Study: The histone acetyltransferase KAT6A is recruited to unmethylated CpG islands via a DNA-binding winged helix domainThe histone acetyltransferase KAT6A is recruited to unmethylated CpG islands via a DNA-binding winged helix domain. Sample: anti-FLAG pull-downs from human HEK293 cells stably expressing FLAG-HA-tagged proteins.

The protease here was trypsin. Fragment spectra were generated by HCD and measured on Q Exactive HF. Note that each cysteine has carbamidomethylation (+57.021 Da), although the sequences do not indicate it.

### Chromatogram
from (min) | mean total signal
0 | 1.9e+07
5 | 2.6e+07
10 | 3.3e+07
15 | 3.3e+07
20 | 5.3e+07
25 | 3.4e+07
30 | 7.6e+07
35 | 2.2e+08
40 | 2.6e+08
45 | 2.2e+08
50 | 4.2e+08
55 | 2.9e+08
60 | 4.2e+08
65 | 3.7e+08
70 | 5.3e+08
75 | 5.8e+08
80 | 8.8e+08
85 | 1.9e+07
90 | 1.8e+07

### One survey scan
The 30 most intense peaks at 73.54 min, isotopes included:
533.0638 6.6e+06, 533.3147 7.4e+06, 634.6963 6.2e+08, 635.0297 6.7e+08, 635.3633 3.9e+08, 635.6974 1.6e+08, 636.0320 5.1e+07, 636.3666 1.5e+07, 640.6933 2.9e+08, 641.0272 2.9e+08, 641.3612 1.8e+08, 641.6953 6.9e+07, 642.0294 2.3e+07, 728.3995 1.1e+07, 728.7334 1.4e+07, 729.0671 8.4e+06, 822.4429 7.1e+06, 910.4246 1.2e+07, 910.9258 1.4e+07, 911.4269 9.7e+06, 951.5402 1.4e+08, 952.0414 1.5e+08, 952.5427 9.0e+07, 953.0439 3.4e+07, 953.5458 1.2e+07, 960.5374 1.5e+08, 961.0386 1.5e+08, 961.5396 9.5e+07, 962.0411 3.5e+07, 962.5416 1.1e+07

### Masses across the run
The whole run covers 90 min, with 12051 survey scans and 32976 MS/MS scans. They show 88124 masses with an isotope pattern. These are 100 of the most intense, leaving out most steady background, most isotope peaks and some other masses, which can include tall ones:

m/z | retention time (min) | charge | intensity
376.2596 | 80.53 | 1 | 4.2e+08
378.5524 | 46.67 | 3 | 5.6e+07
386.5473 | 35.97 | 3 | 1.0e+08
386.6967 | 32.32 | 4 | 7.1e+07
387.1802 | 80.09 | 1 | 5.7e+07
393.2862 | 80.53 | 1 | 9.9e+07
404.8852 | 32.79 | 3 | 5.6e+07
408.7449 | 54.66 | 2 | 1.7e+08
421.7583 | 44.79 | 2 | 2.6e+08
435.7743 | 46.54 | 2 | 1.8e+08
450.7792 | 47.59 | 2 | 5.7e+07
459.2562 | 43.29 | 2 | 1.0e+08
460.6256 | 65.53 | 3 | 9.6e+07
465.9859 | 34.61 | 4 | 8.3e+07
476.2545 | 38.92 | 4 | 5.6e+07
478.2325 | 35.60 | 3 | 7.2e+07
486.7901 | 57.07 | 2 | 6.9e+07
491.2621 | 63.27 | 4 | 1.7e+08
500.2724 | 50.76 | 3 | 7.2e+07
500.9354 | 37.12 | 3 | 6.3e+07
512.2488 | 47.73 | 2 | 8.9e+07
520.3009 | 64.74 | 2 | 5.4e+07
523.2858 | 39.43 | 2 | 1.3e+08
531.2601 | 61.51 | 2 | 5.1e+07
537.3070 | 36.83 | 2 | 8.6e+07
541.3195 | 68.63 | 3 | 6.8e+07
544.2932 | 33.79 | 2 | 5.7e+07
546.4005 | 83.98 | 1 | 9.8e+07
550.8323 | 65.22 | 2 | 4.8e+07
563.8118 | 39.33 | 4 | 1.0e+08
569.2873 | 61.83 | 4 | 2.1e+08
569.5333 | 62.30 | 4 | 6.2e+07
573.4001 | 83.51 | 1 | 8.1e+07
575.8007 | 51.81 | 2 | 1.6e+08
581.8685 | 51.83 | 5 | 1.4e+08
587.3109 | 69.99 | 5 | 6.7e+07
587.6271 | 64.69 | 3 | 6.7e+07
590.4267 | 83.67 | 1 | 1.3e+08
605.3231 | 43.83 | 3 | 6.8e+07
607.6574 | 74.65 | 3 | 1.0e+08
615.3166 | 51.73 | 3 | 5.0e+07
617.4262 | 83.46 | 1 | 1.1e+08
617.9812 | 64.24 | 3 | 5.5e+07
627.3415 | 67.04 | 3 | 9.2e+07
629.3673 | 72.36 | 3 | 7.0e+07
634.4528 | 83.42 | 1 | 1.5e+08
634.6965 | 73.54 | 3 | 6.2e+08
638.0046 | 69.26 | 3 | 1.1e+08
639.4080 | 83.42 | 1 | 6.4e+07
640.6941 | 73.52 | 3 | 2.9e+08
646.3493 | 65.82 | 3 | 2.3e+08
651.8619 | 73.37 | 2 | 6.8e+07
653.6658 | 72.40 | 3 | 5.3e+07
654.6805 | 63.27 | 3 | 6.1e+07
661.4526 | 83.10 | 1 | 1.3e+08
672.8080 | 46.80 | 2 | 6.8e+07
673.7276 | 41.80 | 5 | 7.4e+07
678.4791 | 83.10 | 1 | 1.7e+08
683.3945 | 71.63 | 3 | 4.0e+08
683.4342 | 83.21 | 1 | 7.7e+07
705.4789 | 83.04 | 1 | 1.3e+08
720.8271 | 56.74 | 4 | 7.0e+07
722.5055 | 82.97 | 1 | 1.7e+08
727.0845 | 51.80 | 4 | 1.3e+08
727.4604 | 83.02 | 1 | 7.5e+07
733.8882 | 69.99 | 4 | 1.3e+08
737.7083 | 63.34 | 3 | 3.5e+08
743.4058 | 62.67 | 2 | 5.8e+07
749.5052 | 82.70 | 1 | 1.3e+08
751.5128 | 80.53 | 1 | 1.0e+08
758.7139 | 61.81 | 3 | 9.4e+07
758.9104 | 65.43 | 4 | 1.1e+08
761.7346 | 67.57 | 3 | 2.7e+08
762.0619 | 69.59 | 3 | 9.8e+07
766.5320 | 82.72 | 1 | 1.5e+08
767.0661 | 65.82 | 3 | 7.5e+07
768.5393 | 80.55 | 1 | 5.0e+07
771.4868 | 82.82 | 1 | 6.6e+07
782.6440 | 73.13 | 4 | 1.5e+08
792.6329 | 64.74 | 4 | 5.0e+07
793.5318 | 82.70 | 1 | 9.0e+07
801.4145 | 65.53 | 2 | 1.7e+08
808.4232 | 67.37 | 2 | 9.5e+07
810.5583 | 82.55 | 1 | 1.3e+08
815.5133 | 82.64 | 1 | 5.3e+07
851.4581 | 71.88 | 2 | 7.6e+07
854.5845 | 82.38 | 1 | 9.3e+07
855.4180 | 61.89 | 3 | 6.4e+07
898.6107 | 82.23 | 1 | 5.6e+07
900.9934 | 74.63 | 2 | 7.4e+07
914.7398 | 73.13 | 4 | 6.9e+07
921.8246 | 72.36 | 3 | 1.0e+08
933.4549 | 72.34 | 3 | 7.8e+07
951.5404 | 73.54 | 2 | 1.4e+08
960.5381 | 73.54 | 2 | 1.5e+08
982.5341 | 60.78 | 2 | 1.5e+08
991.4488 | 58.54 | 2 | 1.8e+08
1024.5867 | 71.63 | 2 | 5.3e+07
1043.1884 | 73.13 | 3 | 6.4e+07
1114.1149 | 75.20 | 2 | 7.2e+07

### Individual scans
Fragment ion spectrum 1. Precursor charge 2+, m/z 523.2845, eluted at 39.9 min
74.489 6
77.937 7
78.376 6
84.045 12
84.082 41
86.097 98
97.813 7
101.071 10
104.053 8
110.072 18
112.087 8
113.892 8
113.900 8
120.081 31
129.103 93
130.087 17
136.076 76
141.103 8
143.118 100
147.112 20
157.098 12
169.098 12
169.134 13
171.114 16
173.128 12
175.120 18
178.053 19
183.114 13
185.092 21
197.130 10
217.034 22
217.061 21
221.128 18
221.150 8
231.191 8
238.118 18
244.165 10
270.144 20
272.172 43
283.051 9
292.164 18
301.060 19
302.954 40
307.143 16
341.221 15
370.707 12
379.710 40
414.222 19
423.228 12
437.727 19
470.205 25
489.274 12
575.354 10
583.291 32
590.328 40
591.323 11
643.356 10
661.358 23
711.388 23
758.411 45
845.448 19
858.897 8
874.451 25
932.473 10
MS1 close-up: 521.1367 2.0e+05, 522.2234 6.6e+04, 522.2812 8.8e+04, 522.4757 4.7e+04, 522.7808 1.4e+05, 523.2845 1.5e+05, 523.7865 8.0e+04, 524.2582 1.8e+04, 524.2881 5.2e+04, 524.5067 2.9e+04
Call: LSSPATLNSR, 99%
Source protein: Trypsin (P00761, Sus scrofa), a common contaminant
Assigned peaks: 86.097 (immonium L/I) | 112.087 (immonium R-NH3) | 173.128 (a2) | 175.120 (y1) | 183.114 (b2-H2O) | 270.144 (b3-H2O) | 370.707 (y7-H2O++) | 379.710 (y7++) | 414.222 (y8-H2O++) | 423.228 (y8++) | 489.274 (y4) | 590.328 (y5) | 643.356 (y6-H2O) | 661.358 (y6) | 758.411 (y7) | 845.448 (y8) | 932.473 (y9)

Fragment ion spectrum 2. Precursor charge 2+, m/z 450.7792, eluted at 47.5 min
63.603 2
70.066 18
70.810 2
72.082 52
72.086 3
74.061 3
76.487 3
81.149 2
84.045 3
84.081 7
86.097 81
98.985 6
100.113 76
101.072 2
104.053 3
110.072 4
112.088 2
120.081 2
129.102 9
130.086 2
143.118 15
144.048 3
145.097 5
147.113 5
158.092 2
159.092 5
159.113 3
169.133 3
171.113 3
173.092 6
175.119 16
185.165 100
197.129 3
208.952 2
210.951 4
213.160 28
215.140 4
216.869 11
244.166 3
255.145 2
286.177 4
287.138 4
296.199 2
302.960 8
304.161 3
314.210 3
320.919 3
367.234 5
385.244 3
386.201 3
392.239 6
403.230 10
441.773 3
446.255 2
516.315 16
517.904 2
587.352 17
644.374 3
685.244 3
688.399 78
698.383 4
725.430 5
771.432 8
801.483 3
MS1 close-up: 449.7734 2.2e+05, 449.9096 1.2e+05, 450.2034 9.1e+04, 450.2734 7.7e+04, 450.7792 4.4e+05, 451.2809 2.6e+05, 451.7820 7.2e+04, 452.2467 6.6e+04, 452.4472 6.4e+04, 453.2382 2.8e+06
Call: VITALVER, 99%
Source protein: Kinesin-like protein KIF11 (KIF11, P52732)
Assigned peaks: 72.082 (immonium V) | 74.061 (immonium T) | 84.045 (immonium E-H2O) | 86.097 (immonium L/I) | 112.088 (immonium R-NH3) | 145.097 (internal-TA-CO) | 158.092 (y1-NH3) | 173.092 (internal-TA) | 175.119 (y1) | 185.165 (a2) | 197.129 (internal-IT-H2O) | 213.160 (b2) | 215.140 (internal-IT) | 286.177 (internal-ITA) | 287.138 (y2-NH3) | 296.199 (b3-H2O) | 304.161 (y2) | 314.210 (b3) | 367.234 (b4-H2O) | 385.244 (b4) | 386.201 (y3-NH3) | 392.239 (y7-H2O++) | 403.230 (y3) | 441.773 (p-H2O++) | 516.315 (y4) | 587.352 (y5) | 688.399 (y6) | 801.483 (y7)

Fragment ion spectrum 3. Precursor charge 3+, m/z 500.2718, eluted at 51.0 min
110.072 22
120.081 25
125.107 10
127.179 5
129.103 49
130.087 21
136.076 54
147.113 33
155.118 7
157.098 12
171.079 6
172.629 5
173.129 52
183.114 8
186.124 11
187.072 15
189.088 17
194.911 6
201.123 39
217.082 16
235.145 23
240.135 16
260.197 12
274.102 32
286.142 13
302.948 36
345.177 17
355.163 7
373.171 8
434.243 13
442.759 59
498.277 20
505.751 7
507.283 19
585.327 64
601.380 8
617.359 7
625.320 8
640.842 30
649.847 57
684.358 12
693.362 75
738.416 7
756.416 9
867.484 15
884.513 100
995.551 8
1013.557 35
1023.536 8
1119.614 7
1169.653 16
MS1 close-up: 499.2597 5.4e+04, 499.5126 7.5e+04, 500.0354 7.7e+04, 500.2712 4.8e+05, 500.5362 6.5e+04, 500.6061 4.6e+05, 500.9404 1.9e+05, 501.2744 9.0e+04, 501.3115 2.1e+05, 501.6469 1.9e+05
Call: LSEGVEPWRGQLK, 99%
Source protein: Histone acetyltransferase KAT6A (KAT6A, Q92794)
Assigned peaks: 129.103 (y1-H2O) | 130.087 (y1-NH3) | 147.113 (y1) | 157.098 (internal-GV) | 173.129 (a2) | 183.114 (b2-H2O) | 187.072 (internal-EG) | 189.088 (internal-SE-CO) | 201.123 (b2) | 217.082 (internal-SE) | 260.197 (y2) | 274.102 (internal-SEG) | 286.142 (internal-EGV) | 373.171 (internal-SEGV) | 434.243 (y7-NH3++) | 442.759 (y7++) | 498.277 (y8-H2O++) | 507.283 (y8++) | 585.327 (y10++) | 601.380 (y5) | 625.320 (internal-PWRGQ) | 640.842 (y11-H2O++) | 649.847 (y11++) | 684.358 (y12-H2O++) | 693.362 (y12++) | 867.484 (y7-NH3) | 884.513 (y7) | 995.551 (y8-H2O) | 1013.557 (y8) | 1169.653 (y10)

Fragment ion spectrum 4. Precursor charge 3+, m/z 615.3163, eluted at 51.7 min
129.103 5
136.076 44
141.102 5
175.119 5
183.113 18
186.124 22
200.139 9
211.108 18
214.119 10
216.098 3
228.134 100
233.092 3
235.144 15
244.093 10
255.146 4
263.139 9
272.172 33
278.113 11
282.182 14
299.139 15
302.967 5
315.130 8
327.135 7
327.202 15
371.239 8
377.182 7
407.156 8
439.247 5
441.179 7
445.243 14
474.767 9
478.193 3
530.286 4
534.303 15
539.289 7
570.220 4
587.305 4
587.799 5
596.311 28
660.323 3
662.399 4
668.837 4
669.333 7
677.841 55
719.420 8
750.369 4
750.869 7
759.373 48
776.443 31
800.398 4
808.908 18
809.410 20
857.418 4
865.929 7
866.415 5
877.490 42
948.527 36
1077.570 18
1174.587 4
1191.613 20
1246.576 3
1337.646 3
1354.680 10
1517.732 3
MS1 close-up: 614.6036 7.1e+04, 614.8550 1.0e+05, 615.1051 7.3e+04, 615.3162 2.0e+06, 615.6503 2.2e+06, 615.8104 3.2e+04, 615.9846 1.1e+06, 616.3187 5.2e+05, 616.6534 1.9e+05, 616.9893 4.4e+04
Call: INVYYNEATGGKYVPR, 99%
Source protein: Tubulin beta-4B chain (TUBB4B, P68371)
Assigned peaks: 136.076 (immonium Y) | 175.119 (y1) | 186.124 (y3++) | 200.139 (a2) | 211.108 (b2-NH3) | 214.119 (internal-NV) | 216.098 (internal-TGG) | 228.134 (b2) | 235.144 (internal-VY-CO) | 244.093 (internal-NE) | 255.146 (y2-NH3) | 263.139 (internal-VY) | 272.172 (y2) | 278.113 (internal-YN) | 299.139 (internal-YY-CO) | 315.130 (internal-NEA) | 327.135 (internal-YY) | 327.202 (b3) | 371.239 (y3) | 377.182 (internal-NVY) | 407.156 (internal-YNE) | 439.247 (y8++) | 441.179 (internal-YYN) | 474.767 (y9++) | 478.193 (internal-YNEA) | 530.286 (y10-H2O++) | 534.303 (y4) | 539.289 (y10++) | 570.220 (internal-YYNE) | 587.305 (y11-H2O++) | 587.799 (y11-NH3++) | 596.311 (y11++) | 662.399 (y5) | 668.837 (y12-H2O++) | 669.333 (y12-NH3++) | 677.841 (y12++) | 719.420 (y6) | 750.369 (y13-H2O++) | 759.373 (y13++) | 776.443 (y7) | 800.398 (y14-NH3++) | 808.908 (y14++) | 809.410 (y14++ M+1) | 857.418 (y15-NH3++) | 865.929 (y15++) | 877.490 (y8) | 948.527 (y9) | 1077.570 (y10) | 1174.587 (y11-NH3) | 1191.613 (y11) | 1337.646 (y12-NH3) | 1354.680 (y12) | 1517.732 (y13)

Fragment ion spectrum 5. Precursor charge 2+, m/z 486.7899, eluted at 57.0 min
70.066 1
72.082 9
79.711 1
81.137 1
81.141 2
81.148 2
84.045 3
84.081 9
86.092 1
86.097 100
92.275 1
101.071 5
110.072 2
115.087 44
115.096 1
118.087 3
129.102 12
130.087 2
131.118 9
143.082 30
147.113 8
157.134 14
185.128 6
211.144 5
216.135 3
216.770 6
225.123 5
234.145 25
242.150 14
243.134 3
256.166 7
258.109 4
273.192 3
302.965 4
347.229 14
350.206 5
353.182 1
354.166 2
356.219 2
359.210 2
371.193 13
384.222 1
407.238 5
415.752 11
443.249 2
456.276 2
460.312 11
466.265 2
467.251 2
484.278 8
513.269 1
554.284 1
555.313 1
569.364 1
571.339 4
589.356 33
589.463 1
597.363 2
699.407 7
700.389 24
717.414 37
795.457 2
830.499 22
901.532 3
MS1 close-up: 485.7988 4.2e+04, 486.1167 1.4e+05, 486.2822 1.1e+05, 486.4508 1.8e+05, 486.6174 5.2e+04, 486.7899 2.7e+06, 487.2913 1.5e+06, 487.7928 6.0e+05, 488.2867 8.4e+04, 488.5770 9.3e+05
Call: AALQELLSK, 99%
Source protein: Small ribosomal subunit protein eS25 (RPS25, P62851)
Assigned peaks: 84.045 (immonium E-H2O) | 84.081 (immonium K-NH3) | 86.097 (immonium L/I) | 101.071 (immonium Q) | 115.087 (a2) | 129.102 (y1-H2O) | 130.087 (y1-NH3) | 143.082 (b2) | 147.113 (y1) | 157.134 (internal-AL-CO) | 185.128 (internal-AL) | 216.135 (y2-H2O) | 225.123 (internal-EL-H2O) | 234.145 (y2) | 242.150 (internal-LQ) | 243.134 (internal-EL) | 256.166 (b3) | 258.109 (internal-QE) | 347.229 (y3) | 350.206 (y6-H2O++) | 353.182 (internal-LQE-H2O) | 356.219 (internal-ELL) | 359.210 (y6++) | 371.193 (internal-LQE) | 384.222 (b4) | 407.238 (y7-NH3++) | 415.752 (y7++) | 443.249 (internal-ELLS) | 460.312 (y4) | 484.278 (internal-LQEL) | 513.269 (b5) | 571.339 (y5-H2O) | 589.356 (y5) | 699.407 (y6-H2O) | 700.389 (y6-NH3) | 717.414 (y6) | 830.499 (y7) | 901.532 (y8)

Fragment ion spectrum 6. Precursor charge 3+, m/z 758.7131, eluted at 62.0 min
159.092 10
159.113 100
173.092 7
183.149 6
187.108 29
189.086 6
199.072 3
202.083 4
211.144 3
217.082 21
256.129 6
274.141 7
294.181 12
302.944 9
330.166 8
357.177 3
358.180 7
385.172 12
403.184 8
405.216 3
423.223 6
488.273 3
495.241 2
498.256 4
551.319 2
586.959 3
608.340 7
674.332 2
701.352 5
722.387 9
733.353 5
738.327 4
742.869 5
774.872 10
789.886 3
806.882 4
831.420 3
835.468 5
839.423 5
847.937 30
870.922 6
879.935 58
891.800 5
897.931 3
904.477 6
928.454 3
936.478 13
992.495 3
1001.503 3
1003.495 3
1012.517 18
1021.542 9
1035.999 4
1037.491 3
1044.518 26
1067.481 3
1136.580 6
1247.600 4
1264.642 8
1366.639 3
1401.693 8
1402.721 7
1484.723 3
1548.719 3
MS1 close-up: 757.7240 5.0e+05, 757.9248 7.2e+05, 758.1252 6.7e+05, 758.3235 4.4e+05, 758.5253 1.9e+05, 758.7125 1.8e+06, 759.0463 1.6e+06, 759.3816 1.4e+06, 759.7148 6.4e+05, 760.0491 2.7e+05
Call: SVSELPIM(+15.99)HQDWLNGKEFK, 99%
Assigned peaks: 159.092 (immonium W) | 159.113 (a2) | 183.149 (internal-LP-CO) | 187.108 (b2) | 189.086 (internal-SE-CO) | 199.072 (internal-SE-H2O) | 211.144 (internal-LP) | 217.082 (internal-SE) | 256.129 (b3-H2O) | 274.141 (b3) | 294.181 (y2) | 330.166 (internal-SEL) | 358.180 (internal-PIM(+15.99)) | 385.172 (b4-H2O) | 403.184 (b4) | 405.216 (y3-H2O) | 423.223 (y3) | 495.241 (internal-PIM(+15.99)H) | 498.256 (b5-H2O) | 551.319 (y4) | 608.340 (y5) | 701.352 (y11++) | 722.387 (y6) | 738.327 (internal-PIM(+15.99)HQD) | 742.869 (y12-CH4SO++) | 774.872 (y12++) | 831.420 (y13++) | 835.468 (y7) | 847.937 (y14-CH4SO++) | 870.922 (y14-H2O++) | 879.935 (y14++) | 904.477 (y15-CH4SO++) | 936.478 (y15++) | 992.495 (b9-H2O) | 1012.517 (y17-CH4SO++) | 1021.542 (y8) | 1035.999 (y17-NH3++) | 1044.518 (y17++) | 1136.580 (y9) | 1247.600 (y10-NH3) | 1264.642 (y10) | 1401.693 (y11) | 1484.723 (y12-CH4SO) | 1548.719 (y12)

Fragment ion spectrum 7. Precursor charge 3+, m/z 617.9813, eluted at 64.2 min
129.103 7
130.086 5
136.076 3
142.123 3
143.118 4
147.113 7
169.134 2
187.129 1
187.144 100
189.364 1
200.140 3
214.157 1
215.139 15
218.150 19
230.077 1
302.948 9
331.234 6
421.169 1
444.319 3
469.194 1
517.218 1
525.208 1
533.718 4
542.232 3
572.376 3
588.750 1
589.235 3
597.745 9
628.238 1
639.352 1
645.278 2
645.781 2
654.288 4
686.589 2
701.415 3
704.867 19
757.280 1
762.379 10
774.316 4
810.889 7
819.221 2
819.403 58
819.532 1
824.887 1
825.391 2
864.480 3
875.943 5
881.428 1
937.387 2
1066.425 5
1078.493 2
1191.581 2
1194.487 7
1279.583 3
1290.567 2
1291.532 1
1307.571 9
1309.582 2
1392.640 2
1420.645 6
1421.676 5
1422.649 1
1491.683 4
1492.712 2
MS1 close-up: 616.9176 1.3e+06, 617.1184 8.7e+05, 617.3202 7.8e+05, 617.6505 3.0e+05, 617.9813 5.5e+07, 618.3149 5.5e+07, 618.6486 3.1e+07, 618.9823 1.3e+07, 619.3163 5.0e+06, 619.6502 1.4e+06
Call: TLNDMRQEYEQLIAK, 99%
Source protein: Keratin, type I cytoskeletal 9 (KRT9, P35527) (or a close relative), a common contaminant
Assigned peaks: 129.103 (y1-H2O) | 130.086 (y1-NH3) | 136.076 (immonium Y) | 147.113 (y1) | 187.144 (a2) | 200.140 (y2-H2O) | 215.139 (b2) | 218.150 (y2) | 230.077 (internal-ND) | 331.234 (y3) | 421.169 (internal-QEY) | 444.319 (y4) | 517.218 (internal-NDMR) | 572.376 (y5) | 639.352 (y10++) | 701.415 (y6) | 704.867 (y11++) | 762.379 (y12++) | 810.889 (y13-NH3++) | 819.403 (y13++) | 864.480 (y7) | 875.943 (y14++)

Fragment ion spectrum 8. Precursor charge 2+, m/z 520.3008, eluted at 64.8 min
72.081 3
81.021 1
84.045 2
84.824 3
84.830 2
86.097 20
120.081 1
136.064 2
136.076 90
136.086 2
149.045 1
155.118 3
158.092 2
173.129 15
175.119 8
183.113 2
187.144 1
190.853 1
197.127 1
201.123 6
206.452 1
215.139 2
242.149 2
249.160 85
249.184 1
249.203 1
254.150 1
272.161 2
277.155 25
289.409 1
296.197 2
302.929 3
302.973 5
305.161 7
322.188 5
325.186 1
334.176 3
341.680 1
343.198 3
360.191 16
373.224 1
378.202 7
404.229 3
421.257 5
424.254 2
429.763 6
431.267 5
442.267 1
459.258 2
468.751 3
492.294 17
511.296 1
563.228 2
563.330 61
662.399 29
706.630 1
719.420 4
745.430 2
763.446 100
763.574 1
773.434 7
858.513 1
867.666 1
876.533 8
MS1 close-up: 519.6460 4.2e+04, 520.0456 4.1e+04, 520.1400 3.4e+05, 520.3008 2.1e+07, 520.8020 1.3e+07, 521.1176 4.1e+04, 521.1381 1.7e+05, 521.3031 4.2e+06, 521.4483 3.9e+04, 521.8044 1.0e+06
Call: YLTVAAVFR, 99%
Source protein: Tubulin beta chain (TUBB, P07437) (or a close relative)
Assigned peaks: 72.081 (immonium V) | 86.097 (immonium L/I) | 120.081 (immonium F) | 136.076 (immonium Y) | 158.092 (y1-NH3) | 173.129 (internal-TV-CO) | 175.119 (y1) | 183.113 (internal-TV-H2O) | 187.144 (internal-LT-CO) | 197.127 (internal-LT-H2O) | 201.123 (internal-TV) | 215.139 (internal-LT) | 242.149 (internal-VAA) | 249.160 (a2) | 254.150 (internal-TVA-H2O) | 272.161 (internal-TVA) | 277.155 (b2) | 305.161 (y2-NH3) | 322.188 (y2) | 343.198 (internal-TVAA) | 360.191 (b3-H2O) | 373.224 (y7-H2O++) | 378.202 (b3) | 404.229 (y3-NH3) | 421.257 (y3) | 429.763 (y8-H2O++) | 459.258 (b4-H2O) | 492.294 (y4) | 511.296 (p-H2O++) | 563.330 (y5) | 662.399 (y6) | 745.430 (y7-H2O) | 763.446 (y7) | 858.513 (y8-H2O) | 876.533 (y8)

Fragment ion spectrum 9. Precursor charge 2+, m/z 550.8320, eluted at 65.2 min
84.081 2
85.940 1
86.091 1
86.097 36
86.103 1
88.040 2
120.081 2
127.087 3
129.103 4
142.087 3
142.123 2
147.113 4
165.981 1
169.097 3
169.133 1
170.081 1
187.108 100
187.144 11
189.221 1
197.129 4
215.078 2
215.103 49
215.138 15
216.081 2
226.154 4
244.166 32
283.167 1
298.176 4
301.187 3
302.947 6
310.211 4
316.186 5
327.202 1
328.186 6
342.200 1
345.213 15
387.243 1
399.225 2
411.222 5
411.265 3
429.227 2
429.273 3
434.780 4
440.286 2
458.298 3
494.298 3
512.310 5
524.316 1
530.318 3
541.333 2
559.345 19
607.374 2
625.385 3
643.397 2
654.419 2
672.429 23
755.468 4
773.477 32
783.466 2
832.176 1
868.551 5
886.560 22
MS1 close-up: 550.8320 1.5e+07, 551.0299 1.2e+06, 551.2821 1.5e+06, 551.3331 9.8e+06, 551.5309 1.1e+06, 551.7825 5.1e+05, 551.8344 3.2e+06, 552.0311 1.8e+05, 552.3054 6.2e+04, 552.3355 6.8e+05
Call: DVLTITLTPK, 99%
Assigned peaks: 84.081 (immonium K-NH3) | 86.097 (immonium L/I) | 88.040 (a1) | 129.103 (y1-H2O) | 147.113 (y1) | 187.108 (a2) | 187.144 (internal-LT-CO) | 197.129 (internal-LT-H2O) | 215.103 (b2) | 215.138 (internal-LT) | 226.154 (y2-H2O) | 244.166 (y2) | 298.176 (internal-TIT-H2O) | 316.186 (internal-TIT) | 327.202 (y3-H2O) | 328.186 (b3) | 345.213 (y3) | 387.243 (y7++) | 411.222 (b4-H2O) | 429.273 (internal-LTIT) | 434.780 (y8-H2O++) | 440.286 (y4-H2O) | 458.298 (y4) | 541.333 (y5-H2O) | 559.345 (y5) | 654.419 (y6-H2O) | 672.429 (y6) | 755.468 (y7-H2O) | 773.477 (y7) | 868.551 (y8-H2O) | 886.560 (y8)

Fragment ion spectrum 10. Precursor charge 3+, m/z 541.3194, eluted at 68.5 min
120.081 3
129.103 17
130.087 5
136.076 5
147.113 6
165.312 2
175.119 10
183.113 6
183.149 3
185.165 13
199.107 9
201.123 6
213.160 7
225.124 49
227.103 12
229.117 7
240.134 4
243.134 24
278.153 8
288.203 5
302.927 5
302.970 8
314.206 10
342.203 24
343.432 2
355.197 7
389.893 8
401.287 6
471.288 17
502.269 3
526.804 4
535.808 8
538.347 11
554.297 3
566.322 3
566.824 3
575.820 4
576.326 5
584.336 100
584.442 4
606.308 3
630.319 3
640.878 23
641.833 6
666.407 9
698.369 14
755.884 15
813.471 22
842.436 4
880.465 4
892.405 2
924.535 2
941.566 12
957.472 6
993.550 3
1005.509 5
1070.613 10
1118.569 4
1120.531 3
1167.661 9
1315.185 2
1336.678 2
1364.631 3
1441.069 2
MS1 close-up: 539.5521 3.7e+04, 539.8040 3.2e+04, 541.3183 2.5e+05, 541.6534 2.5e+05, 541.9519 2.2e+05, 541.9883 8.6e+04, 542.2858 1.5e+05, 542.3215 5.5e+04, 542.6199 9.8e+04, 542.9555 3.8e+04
Call: (+42.01)-SLVIPEKFQHILR, 99%
Source protein: Small ribosomal subunit protein uS13 (RPS18, P62269)
Assigned peaks: 120.081 (immonium F) | 175.119 (y1) | 185.165 (internal-LV-CO) | 199.107 (internal-PE-CO) | 213.160 (internal-LV) | 225.124 (b2-H2O) | 227.103 (internal-PE) | 243.134 (b2) | 288.203 (y2) | 314.206 (a3) | 342.203 (b3) | 355.197 (internal-PEK) | 401.287 (y3) | 471.288 (y7++) | 502.269 (internal-PEKF) | 526.804 (y8-H2O++) | 535.808 (y8++) | 538.347 (y4) | 575.820 (y9-NH3++) | 576.326 (y9-NH3++ M+1) | 584.336 (y9++) | 640.878 (y10++) | 666.407 (y5) | 813.471 (y6) | 924.535 (y7-NH3) | 941.566 (y7) | 1070.613 (y8) | 1167.661 (y9)

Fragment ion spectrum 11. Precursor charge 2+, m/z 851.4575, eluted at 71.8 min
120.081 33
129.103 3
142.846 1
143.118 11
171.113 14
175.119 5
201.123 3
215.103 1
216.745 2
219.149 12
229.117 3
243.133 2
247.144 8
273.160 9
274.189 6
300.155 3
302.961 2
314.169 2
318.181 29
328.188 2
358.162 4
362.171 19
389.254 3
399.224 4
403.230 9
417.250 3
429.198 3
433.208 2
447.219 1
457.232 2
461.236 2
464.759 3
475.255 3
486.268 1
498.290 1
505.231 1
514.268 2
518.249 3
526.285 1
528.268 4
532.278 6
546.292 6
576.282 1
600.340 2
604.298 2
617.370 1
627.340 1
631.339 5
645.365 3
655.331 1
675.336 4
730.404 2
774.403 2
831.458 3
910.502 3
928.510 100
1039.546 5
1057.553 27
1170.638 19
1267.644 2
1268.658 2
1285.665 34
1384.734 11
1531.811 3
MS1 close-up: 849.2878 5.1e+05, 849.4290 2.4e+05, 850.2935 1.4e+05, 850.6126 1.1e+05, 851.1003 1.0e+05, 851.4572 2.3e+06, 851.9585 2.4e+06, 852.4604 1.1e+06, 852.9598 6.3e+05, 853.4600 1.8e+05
Call: AVFVDLEPTVIDEVR, 99%
Source protein: Tubulin alpha-1A chain (TUBA1A, Q71U36) (or a close relative)
Assigned peaks: 120.081 (immonium F) | 143.118 (a2) | 171.113 (b2) | 175.119 (y1) | 201.123 (internal-TV) | 215.103 (internal-VD) | 219.149 (internal-VF-CO) | 229.117 (internal-DL) | 243.133 (internal-LE) | 247.144 (internal-VF) | 274.189 (y2) | 318.181 (b3) | 328.188 (internal-VDL) | 358.162 (internal-DLE) | 362.171 (internal-FVD) | 389.254 (a4) | 403.230 (y3) | 417.250 (b4) | 457.232 (internal-VDLE) | 461.236 (internal-VFVD) | 464.759 (y8++) | 475.255 (internal-FVDL) | 514.268 (b5-H2O) | 526.285 (internal-PTVID) | 532.278 (b5) | 617.370 (a6) | 631.339 (y5) | 645.365 (b6) | 655.331 (internal-PTVIDE) | 730.404 (y6) | 774.403 (b7) | 831.458 (y7) | 910.502 (y8-H2O) | 928.510 (y8) | 1039.546 (y9-H2O) | 1057.553 (y9) | 1170.638 (y10) | 1267.644 (y11-H2O) | 1268.658 (y11-H2O M+1) | 1285.665 (y11) | 1384.734 (y12) | 1531.811 (y13)

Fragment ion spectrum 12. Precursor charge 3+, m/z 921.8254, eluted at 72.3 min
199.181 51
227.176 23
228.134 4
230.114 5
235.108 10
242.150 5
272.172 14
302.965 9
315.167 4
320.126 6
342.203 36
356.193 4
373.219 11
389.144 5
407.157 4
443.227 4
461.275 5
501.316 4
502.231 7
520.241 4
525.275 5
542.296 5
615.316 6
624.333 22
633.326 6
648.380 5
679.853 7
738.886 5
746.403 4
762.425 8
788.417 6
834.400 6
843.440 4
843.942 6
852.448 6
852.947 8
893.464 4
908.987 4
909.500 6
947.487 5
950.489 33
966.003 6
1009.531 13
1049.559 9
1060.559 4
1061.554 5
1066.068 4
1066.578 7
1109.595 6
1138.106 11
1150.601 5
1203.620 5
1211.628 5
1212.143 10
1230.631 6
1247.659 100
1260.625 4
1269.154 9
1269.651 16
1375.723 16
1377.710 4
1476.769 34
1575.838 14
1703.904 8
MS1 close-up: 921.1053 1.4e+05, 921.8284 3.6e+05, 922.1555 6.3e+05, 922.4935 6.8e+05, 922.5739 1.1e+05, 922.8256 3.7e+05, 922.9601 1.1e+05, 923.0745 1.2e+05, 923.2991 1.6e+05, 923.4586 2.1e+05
Call: LLDFGSLSNLQVTQPTVGMNFKTPR, 99%
Source protein: Small ribosomal subunit protein eS17 (RPS17, P08708)
Assigned peaks: 199.181 (a2) | 227.176 (b2) | 228.134 (internal-NL) | 230.114 (internal-TQ) | 242.150 (internal-LQ) | 272.172 (y2) | 315.167 (internal-LSN) | 320.126 (internal-DFG) | 342.203 (b3) | 356.193 (y3-NH3) | 373.219 (y3) | 407.157 (internal-DFGS) | 443.227 (internal-SNLQ) | 501.316 (y4) | 525.275 (y9++) | 615.316 (b6-H2O) | 624.333 (y11++) | 633.326 (b6) | 648.380 (y5) | 679.853 (y12-NH3++) | 738.886 (y13++) | 746.403 (b7) | 762.425 (y6) | 788.417 (y14++) | 843.440 (y15-H2O++) | 843.942 (y15-NH3++) | 852.448 (y15++) | 852.947 (y15++ M+1) | 893.464 (y7) | 908.987 (y16++) | 947.487 (b9) | 950.489 (y8) | 966.003 (y17++) | 1009.531 (y18++) | 1049.559 (y9) | 1060.559 (b10) | 1061.554 (b10 M+1) | 1066.068 (y19++) | 1066.578 (y19++ M+1) | 1109.595 (y20++) | 1138.106 (y21++) | 1150.601 (y10) | 1211.628 (y22++) | 1230.631 (y11-NH3) | 1247.659 (y11) | 1260.625 (y23-NH3++) | 1269.154 (y23++) | 1269.651 (y23++ M+1) | 1375.723 (y12) | 1476.769 (y13) | 1575.838 (y14) | 1703.904 (y15)

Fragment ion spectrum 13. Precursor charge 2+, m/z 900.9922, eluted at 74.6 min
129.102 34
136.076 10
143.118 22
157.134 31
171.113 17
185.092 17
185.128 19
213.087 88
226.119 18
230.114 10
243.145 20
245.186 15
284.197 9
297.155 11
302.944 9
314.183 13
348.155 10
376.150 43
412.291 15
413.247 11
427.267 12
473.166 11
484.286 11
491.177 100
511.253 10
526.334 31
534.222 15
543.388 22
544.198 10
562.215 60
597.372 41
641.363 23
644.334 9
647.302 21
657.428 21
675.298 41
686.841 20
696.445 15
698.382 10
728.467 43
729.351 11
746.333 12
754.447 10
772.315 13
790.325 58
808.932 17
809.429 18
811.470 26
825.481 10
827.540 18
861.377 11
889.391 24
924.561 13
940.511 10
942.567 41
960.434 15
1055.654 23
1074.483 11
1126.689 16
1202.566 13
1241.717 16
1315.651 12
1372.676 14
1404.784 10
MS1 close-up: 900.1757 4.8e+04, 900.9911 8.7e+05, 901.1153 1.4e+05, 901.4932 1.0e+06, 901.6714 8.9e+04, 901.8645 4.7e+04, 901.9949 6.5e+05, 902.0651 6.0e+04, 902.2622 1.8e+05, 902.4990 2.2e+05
Call: LAPDYDALDVANKIGII, 99%
Source protein: Large ribosomal subunit protein uL23 (RPL23A, P62750)
Assigned peaks: 136.076 (immonium Y) | 157.134 (a2) | 185.128 (b2) | 245.186 (y2) | 284.197 (y3-H2O) | 314.183 (internal-ANK) | 376.150 (internal-PDY) | 412.291 (internal-KIGI) | 427.267 (internal-ANKI) | 491.177 (internal-PDYD) | 543.388 (y5) | 562.215 (internal-PDYDA) | 647.302 (a6) | 657.428 (y6) | 675.298 (b6) | 728.467 (y7) | 746.333 (b7) | 808.932 (y15++) | 809.429 (y15++ M+1) | 827.540 (y8) | 924.561 (y9-H2O) | 942.567 (y9) | 1055.654 (y10) | 1126.689 (y11) | 1241.717 (y12) | 1404.784 (y13)

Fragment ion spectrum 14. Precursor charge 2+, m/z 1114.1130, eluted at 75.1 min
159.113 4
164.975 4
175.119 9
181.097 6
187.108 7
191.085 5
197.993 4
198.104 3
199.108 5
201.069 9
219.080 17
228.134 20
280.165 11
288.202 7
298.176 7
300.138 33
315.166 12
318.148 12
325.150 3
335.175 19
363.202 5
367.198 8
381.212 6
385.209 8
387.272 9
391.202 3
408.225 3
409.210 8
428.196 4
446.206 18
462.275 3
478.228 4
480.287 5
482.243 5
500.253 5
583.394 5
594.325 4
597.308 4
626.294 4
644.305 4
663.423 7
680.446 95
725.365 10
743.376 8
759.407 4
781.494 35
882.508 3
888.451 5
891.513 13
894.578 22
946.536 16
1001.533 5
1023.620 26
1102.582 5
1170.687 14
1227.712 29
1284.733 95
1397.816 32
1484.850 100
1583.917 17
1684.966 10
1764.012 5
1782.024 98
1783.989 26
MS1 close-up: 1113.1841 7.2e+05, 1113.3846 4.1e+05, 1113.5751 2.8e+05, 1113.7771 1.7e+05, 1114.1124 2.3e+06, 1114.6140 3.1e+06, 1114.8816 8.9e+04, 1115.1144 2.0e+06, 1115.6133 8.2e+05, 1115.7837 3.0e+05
Call: MSVQPTVSLGGFEITPPVVLR, 99%
Source protein: Nucleophosmin (NPM1, P06748)
Assigned peaks: 159.113 (internal-SV-CO) | 175.119 (y1) | 181.097 (internal-PT-H2O) | 187.108 (internal-SV) | 191.085 (a2) | 199.108 (internal-PT) | 201.069 (b2-H2O) | 219.080 (b2) | 228.134 (internal-VQ) | 280.165 (internal-PTV-H2O) | 288.202 (y2) | 298.176 (internal-PTV) | 300.138 (b3-H2O) | 315.166 (internal-SVQ) | 318.148 (b3) | 385.209 (internal-PTVS) | 387.272 (y3) | 428.196 (b4-H2O) | 446.206 (b4) | 583.394 (y5) | 626.294 (b6-H2O) | 644.305 (b6) | 663.423 (y6-NH3) | 680.446 (y6) | 725.365 (b7-H2O) | 743.376 (b7) | 781.494 (y7) | 882.508 (y17-H2O++) | 891.513 (y17++) | 894.578 (y8) | 946.536 (y18-H2O++) | 1023.620 (y9) | 1170.687 (y10) | 1227.712 (y11) | 1284.733 (y12) | 1397.816 (y13) | 1484.850 (y14) | 1583.917 (y15) | 1684.966 (y16) | 1764.012 (y17-H2O) | 1782.024 (y17)

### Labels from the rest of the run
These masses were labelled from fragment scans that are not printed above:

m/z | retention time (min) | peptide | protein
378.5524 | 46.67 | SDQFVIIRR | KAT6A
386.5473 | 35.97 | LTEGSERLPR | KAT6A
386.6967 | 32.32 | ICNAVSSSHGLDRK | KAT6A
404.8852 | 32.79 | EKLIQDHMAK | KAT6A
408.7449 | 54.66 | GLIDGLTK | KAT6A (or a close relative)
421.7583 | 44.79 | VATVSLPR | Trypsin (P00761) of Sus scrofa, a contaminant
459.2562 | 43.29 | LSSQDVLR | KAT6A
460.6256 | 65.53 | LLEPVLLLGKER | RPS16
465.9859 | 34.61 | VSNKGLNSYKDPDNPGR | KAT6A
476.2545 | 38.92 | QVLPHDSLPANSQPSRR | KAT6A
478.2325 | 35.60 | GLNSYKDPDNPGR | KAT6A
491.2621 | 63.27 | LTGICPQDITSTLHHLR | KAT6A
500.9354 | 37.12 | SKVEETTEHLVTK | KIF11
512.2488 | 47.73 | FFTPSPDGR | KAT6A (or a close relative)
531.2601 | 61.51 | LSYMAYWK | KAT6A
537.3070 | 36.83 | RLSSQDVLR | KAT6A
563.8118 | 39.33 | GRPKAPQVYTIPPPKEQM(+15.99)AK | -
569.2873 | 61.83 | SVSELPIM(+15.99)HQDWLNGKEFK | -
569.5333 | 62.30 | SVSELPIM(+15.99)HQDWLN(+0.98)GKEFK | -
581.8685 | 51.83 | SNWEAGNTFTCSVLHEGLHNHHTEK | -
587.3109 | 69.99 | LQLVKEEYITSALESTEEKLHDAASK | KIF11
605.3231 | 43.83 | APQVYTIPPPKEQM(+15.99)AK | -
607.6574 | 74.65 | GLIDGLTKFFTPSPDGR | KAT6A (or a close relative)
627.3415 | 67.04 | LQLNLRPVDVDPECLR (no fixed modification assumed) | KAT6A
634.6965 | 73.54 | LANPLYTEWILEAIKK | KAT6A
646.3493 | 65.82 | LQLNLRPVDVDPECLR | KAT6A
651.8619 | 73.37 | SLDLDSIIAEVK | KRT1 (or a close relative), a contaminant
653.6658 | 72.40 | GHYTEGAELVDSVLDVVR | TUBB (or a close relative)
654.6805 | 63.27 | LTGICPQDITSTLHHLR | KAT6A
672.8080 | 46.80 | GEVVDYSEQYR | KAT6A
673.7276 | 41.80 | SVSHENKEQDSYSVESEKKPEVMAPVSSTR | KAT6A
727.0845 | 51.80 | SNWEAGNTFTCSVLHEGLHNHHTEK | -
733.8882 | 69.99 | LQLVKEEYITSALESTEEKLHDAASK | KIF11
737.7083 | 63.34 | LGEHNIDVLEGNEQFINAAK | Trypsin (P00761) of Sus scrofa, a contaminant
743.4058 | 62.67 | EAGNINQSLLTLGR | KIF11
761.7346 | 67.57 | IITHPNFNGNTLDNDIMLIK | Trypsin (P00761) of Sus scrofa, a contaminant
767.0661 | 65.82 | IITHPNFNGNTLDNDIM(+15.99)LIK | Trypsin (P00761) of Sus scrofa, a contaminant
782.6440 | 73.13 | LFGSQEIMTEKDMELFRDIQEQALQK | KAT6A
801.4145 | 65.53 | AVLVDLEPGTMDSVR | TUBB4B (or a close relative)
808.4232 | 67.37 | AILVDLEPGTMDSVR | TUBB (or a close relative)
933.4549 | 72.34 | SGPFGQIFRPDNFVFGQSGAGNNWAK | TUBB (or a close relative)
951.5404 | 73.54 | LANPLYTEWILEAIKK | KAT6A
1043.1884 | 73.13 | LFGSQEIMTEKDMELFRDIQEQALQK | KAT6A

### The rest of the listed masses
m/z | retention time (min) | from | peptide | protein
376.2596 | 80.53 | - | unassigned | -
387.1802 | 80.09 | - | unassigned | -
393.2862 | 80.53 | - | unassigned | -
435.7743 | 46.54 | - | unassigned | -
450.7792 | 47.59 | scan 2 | VITALVER | KIF11
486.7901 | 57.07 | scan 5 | AALQELLSK | RPS25
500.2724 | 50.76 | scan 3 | LSEGVEPWRGQLK | KAT6A
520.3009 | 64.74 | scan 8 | YLTVAAVFR | TUBB (or a close relative)
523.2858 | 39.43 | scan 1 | LSSPATLNSR | Trypsin (P00761) of Sus scrofa, a contaminant
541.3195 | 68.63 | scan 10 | (+42.01)-SLVIPEKFQHILR | RPS18
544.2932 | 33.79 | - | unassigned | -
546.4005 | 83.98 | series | probably a PEG-type polymer or detergent, one of a series with steps of C2H4O | -
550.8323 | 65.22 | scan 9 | DVLTITLTPK | -
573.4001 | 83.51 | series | probably a PEG-type polymer or detergent, one of a series with steps of C2H4O | -
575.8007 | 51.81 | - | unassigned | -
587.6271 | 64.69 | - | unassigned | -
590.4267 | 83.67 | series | probably a PEG-type polymer or detergent, one of a series with steps of C2H4O | -
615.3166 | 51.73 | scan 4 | INVYYNEATGGKYVPR | TUBB4B
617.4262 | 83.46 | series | probably a PEG-type polymer or detergent, one of a series with steps of C2H4O | -
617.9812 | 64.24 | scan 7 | TLNDMRQEYEQLIAK | KRT9 (or a close relative), a contaminant
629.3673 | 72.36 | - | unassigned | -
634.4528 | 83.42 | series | probably a PEG-type polymer or detergent, one of a series with steps of C2H4O | -
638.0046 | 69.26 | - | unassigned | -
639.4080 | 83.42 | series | probably a PEG-type polymer or detergent, one of a series with steps of C2H4O | -
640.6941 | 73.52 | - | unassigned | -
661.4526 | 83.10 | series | probably a PEG-type polymer or detergent, one of a series with steps of C2H4O | -
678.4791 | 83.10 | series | probably a PEG-type polymer or detergent, one of a series with steps of C2H4O | -
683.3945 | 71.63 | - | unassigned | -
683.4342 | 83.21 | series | probably a PEG-type polymer or detergent, one of a series with steps of C2H4O | -
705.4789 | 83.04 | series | probably a PEG-type polymer or detergent, one of a series with steps of C2H4O | -
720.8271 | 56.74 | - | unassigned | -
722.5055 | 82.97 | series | probably a PEG-type polymer or detergent, one of a series with steps of C2H4O | -
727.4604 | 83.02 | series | probably a PEG-type polymer or detergent, one of a series with steps of C2H4O | -
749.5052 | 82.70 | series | probably a PEG-type polymer or detergent, one of a series with steps of C2H4O | -
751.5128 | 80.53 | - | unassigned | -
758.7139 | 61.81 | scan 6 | SVSELPIM(+15.99)HQDWLNGKEFK | -
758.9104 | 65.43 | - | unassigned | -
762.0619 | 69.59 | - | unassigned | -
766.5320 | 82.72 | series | probably a PEG-type polymer or detergent, one of a series with steps of C2H4O | -
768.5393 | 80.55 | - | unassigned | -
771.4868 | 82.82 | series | probably a PEG-type polymer or detergent, one of a series with steps of C2H4O | -
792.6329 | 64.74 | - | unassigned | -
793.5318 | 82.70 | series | probably a PEG-type polymer or detergent, one of a series with steps of C2H4O | -
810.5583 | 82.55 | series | probably a PEG-type polymer or detergent, one of a series with steps of C2H4O | -
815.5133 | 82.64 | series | probably a PEG-type polymer or detergent, one of a series with steps of C2H4O | -
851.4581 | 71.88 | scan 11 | AVFVDLEPTVIDEVR | TUBA1A (or a close relative)
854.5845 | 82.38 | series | probably a PEG-type polymer or detergent, one of a series with steps of C2H4O | -
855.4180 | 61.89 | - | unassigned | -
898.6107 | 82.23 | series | probably a PEG-type polymer or detergent, one of a series with steps of C2H4O | -
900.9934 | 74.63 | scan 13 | LAPDYDALDVANKIGII | RPL23A
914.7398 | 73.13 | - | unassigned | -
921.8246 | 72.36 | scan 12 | LLDFGSLSNLQVTQPTVGMNFKTPR | RPS17
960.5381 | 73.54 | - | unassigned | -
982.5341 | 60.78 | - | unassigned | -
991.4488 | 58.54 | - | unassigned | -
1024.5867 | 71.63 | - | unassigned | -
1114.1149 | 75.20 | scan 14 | MSVQPTVSLGGFEITPPVVLR | NPM1

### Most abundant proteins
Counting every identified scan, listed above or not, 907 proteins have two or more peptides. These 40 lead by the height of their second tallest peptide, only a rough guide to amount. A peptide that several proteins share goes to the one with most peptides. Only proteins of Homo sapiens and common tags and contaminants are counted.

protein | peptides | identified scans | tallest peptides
Trypsin (P00761, Sus scrofa), a common contaminant | 18 | 46 | 3.5e+08 2.7e+08 2.6e+08
Histone acetyltransferase KAT6A (KAT6A, Q92794) | 225 | 485 | 6.2e+08 2.3e+08 1.7e+08
Tubulin beta chain (TUBB, P07437) | 37 | 79 | 1.1e+08 9.9e+07 9.5e+07
Tubulin alpha-1A chain (TUBA1A, Q71U36) (or a close relative) | 32 | 53 | 7.6e+07 6.9e+07 2.3e+07
Keratin, type II cytoskeletal 1 (KRT1, P04264), a common contaminant | 44 | 67 | 8.0e+07 6.8e+07 4.2e+07
Kinesin-like protein KIF11 (KIF11, P52732) | 88 | 161 | 1.3e+08 6.3e+07 5.8e+07
Nucleophosmin (NPM1, P06748) | 21 | 99 | 7.2e+07 5.5e+07 4.2e+07
Tubulin beta-4B chain (TUBB4B, P68371) | 6 | 22 | 1.7e+08 5.0e+07 2.9e+07
Large ribosomal subunit protein uL4 (RPL4, P36578) | 53 | 77 | 4.5e+07 4.1e+07 2.1e+07
Small ribosomal subunit protein eS19 (RPS19, P39019) | 24 | 50 | 4.1e+07 4.1e+07 2.8e+07
Eukaryotic translation initiation factor 4B (EIF4B, P23588) | 65 | 142 | 3.8e+07 3.6e+07 3.3e+07
Large ribosomal subunit protein uL5 (RPL11, P62913) | 16 | 22 | 3.5e+07 3.4e+07 9.5e+06
Small ribosomal subunit protein uS17 (RPS11, P62280) | 33 | 44 | 3.8e+07 3.2e+07 1.4e+07
ADP/ATP translocase 2 (SLC25A5, P05141) | 30 | 45 | 3.7e+07 2.9e+07 1.9e+07
Large ribosomal subunit protein eL18 (RPL18, Q07020) | 21 | 34 | 4.6e+07 2.9e+07 2.4e+07
Small ribosomal subunit protein eS7 (RPS7, P62081) | 21 | 33 | 7.0e+07 2.9e+07 2.6e+07
Small ribosomal subunit protein uS9 (RPS16, P62249) | 19 | 45 | 9.6e+07 2.7e+07 2.5e+07
Small ribosomal subunit protein uS10 (RPS20, P60866) | 13 | 24 | 4.1e+07 2.7e+07 1.0e+07
Large ribosomal subunit protein eL24 (RPL24, P83731) | 13 | 19 | 3.4e+07 2.7e+07 1.5e+07
U4/U6 small nuclear ribonucleoprotein Prp31 (PRPF31, Q8WWY3) | 43 | 69 | 3.7e+07 2.6e+07 2.2e+07
Spindlin interactor and repressor of chromatin-binding protein (SPINDOC, Q9BUA3) | 22 | 41 | 2.8e+07 2.6e+07 7.9e+06
Small ribosomal subunit protein eS8 (RPS8, P62241) | 23 | 44 | 3.0e+07 2.5e+07 2.1e+07
Histone H1.2 (H1-2, P16403) | 17 | 25 | 2.5e+07 2.5e+07 9.3e+06
Keratin, type I cytoskeletal 9 (KRT9, P35527), a common contaminant | 38 | 53 | 5.5e+07 2.4e+07 1.7e+07
Large ribosomal subunit protein eL8 (RPL7A, P62424) | 26 | 41 | 2.6e+07 2.4e+07 8.5e+06
Large ribosomal subunit protein uL29 (RPL35, P42766) | 9 | 18 | 4.4e+07 2.3e+07 1.4e+07
Small ribosomal subunit protein uS13 (RPS18, P62269) | 33 | 50 | 6.8e+07 2.2e+07 2.1e+07
Elongation factor 1-alpha 1 (EEF1A1, P68104) (or a close relative) | 27 | 50 | 2.7e+07 2.2e+07 8.5e+06
Large ribosomal subunit protein eL13 (RPL13, P26373) | 29 | 46 | 2.6e+07 2.2e+07 1.5e+07
Large ribosomal subunit protein uL23 (RPL23A, P62750) | 20 | 27 | 7.4e+07 2.2e+07 8.3e+06
Large ribosomal subunit protein eL21 (RPL21, P46778) | 17 | 30 | 2.7e+07 2.1e+07 1.4e+07
Small ribosomal subunit protein eS25 (RPS25, P62851) | 17 | 27 | 6.9e+07 2.1e+07 1.0e+07
Small ribosomal subunit protein eS1 (RPS3A, P61247) | 46 | 100 | 2.3e+07 2.0e+07 1.5e+07
Large ribosomal subunit protein uL16 (RPL10, P27635) | 23 | 37 | 2.3e+07 2.0e+07 1.5e+07
Large ribosomal subunit protein uL22 (RPL17, P18621) | 16 | 29 | 7.0e+07 1.9e+07 4.4e+06
Large ribosomal subunit protein uL30 (RPL7, P18124) | 32 | 47 | 3.7e+07 1.8e+07 1.8e+07
Large ribosomal subunit protein uL24 (RPL26, P61254) | 21 | 35 | 1.8e+07 1.8e+07 1.5e+07
Small ribosomal subunit protein uS12 (RPS23, P62266) | 16 | 36 | 3.0e+07 1.6e+07 1.1e+07
Ubiquitin-like FUBI-ribosomal protein eS30 fusion protein (FAU, P62861) | 4 | 7 | 1.8e+07 1.6e+07 1.5e+06
Large ribosomal subunit protein uL3 (RPL3, P39023) | 46 | 84 | 2.3e+07 1.5e+07 1.5e+07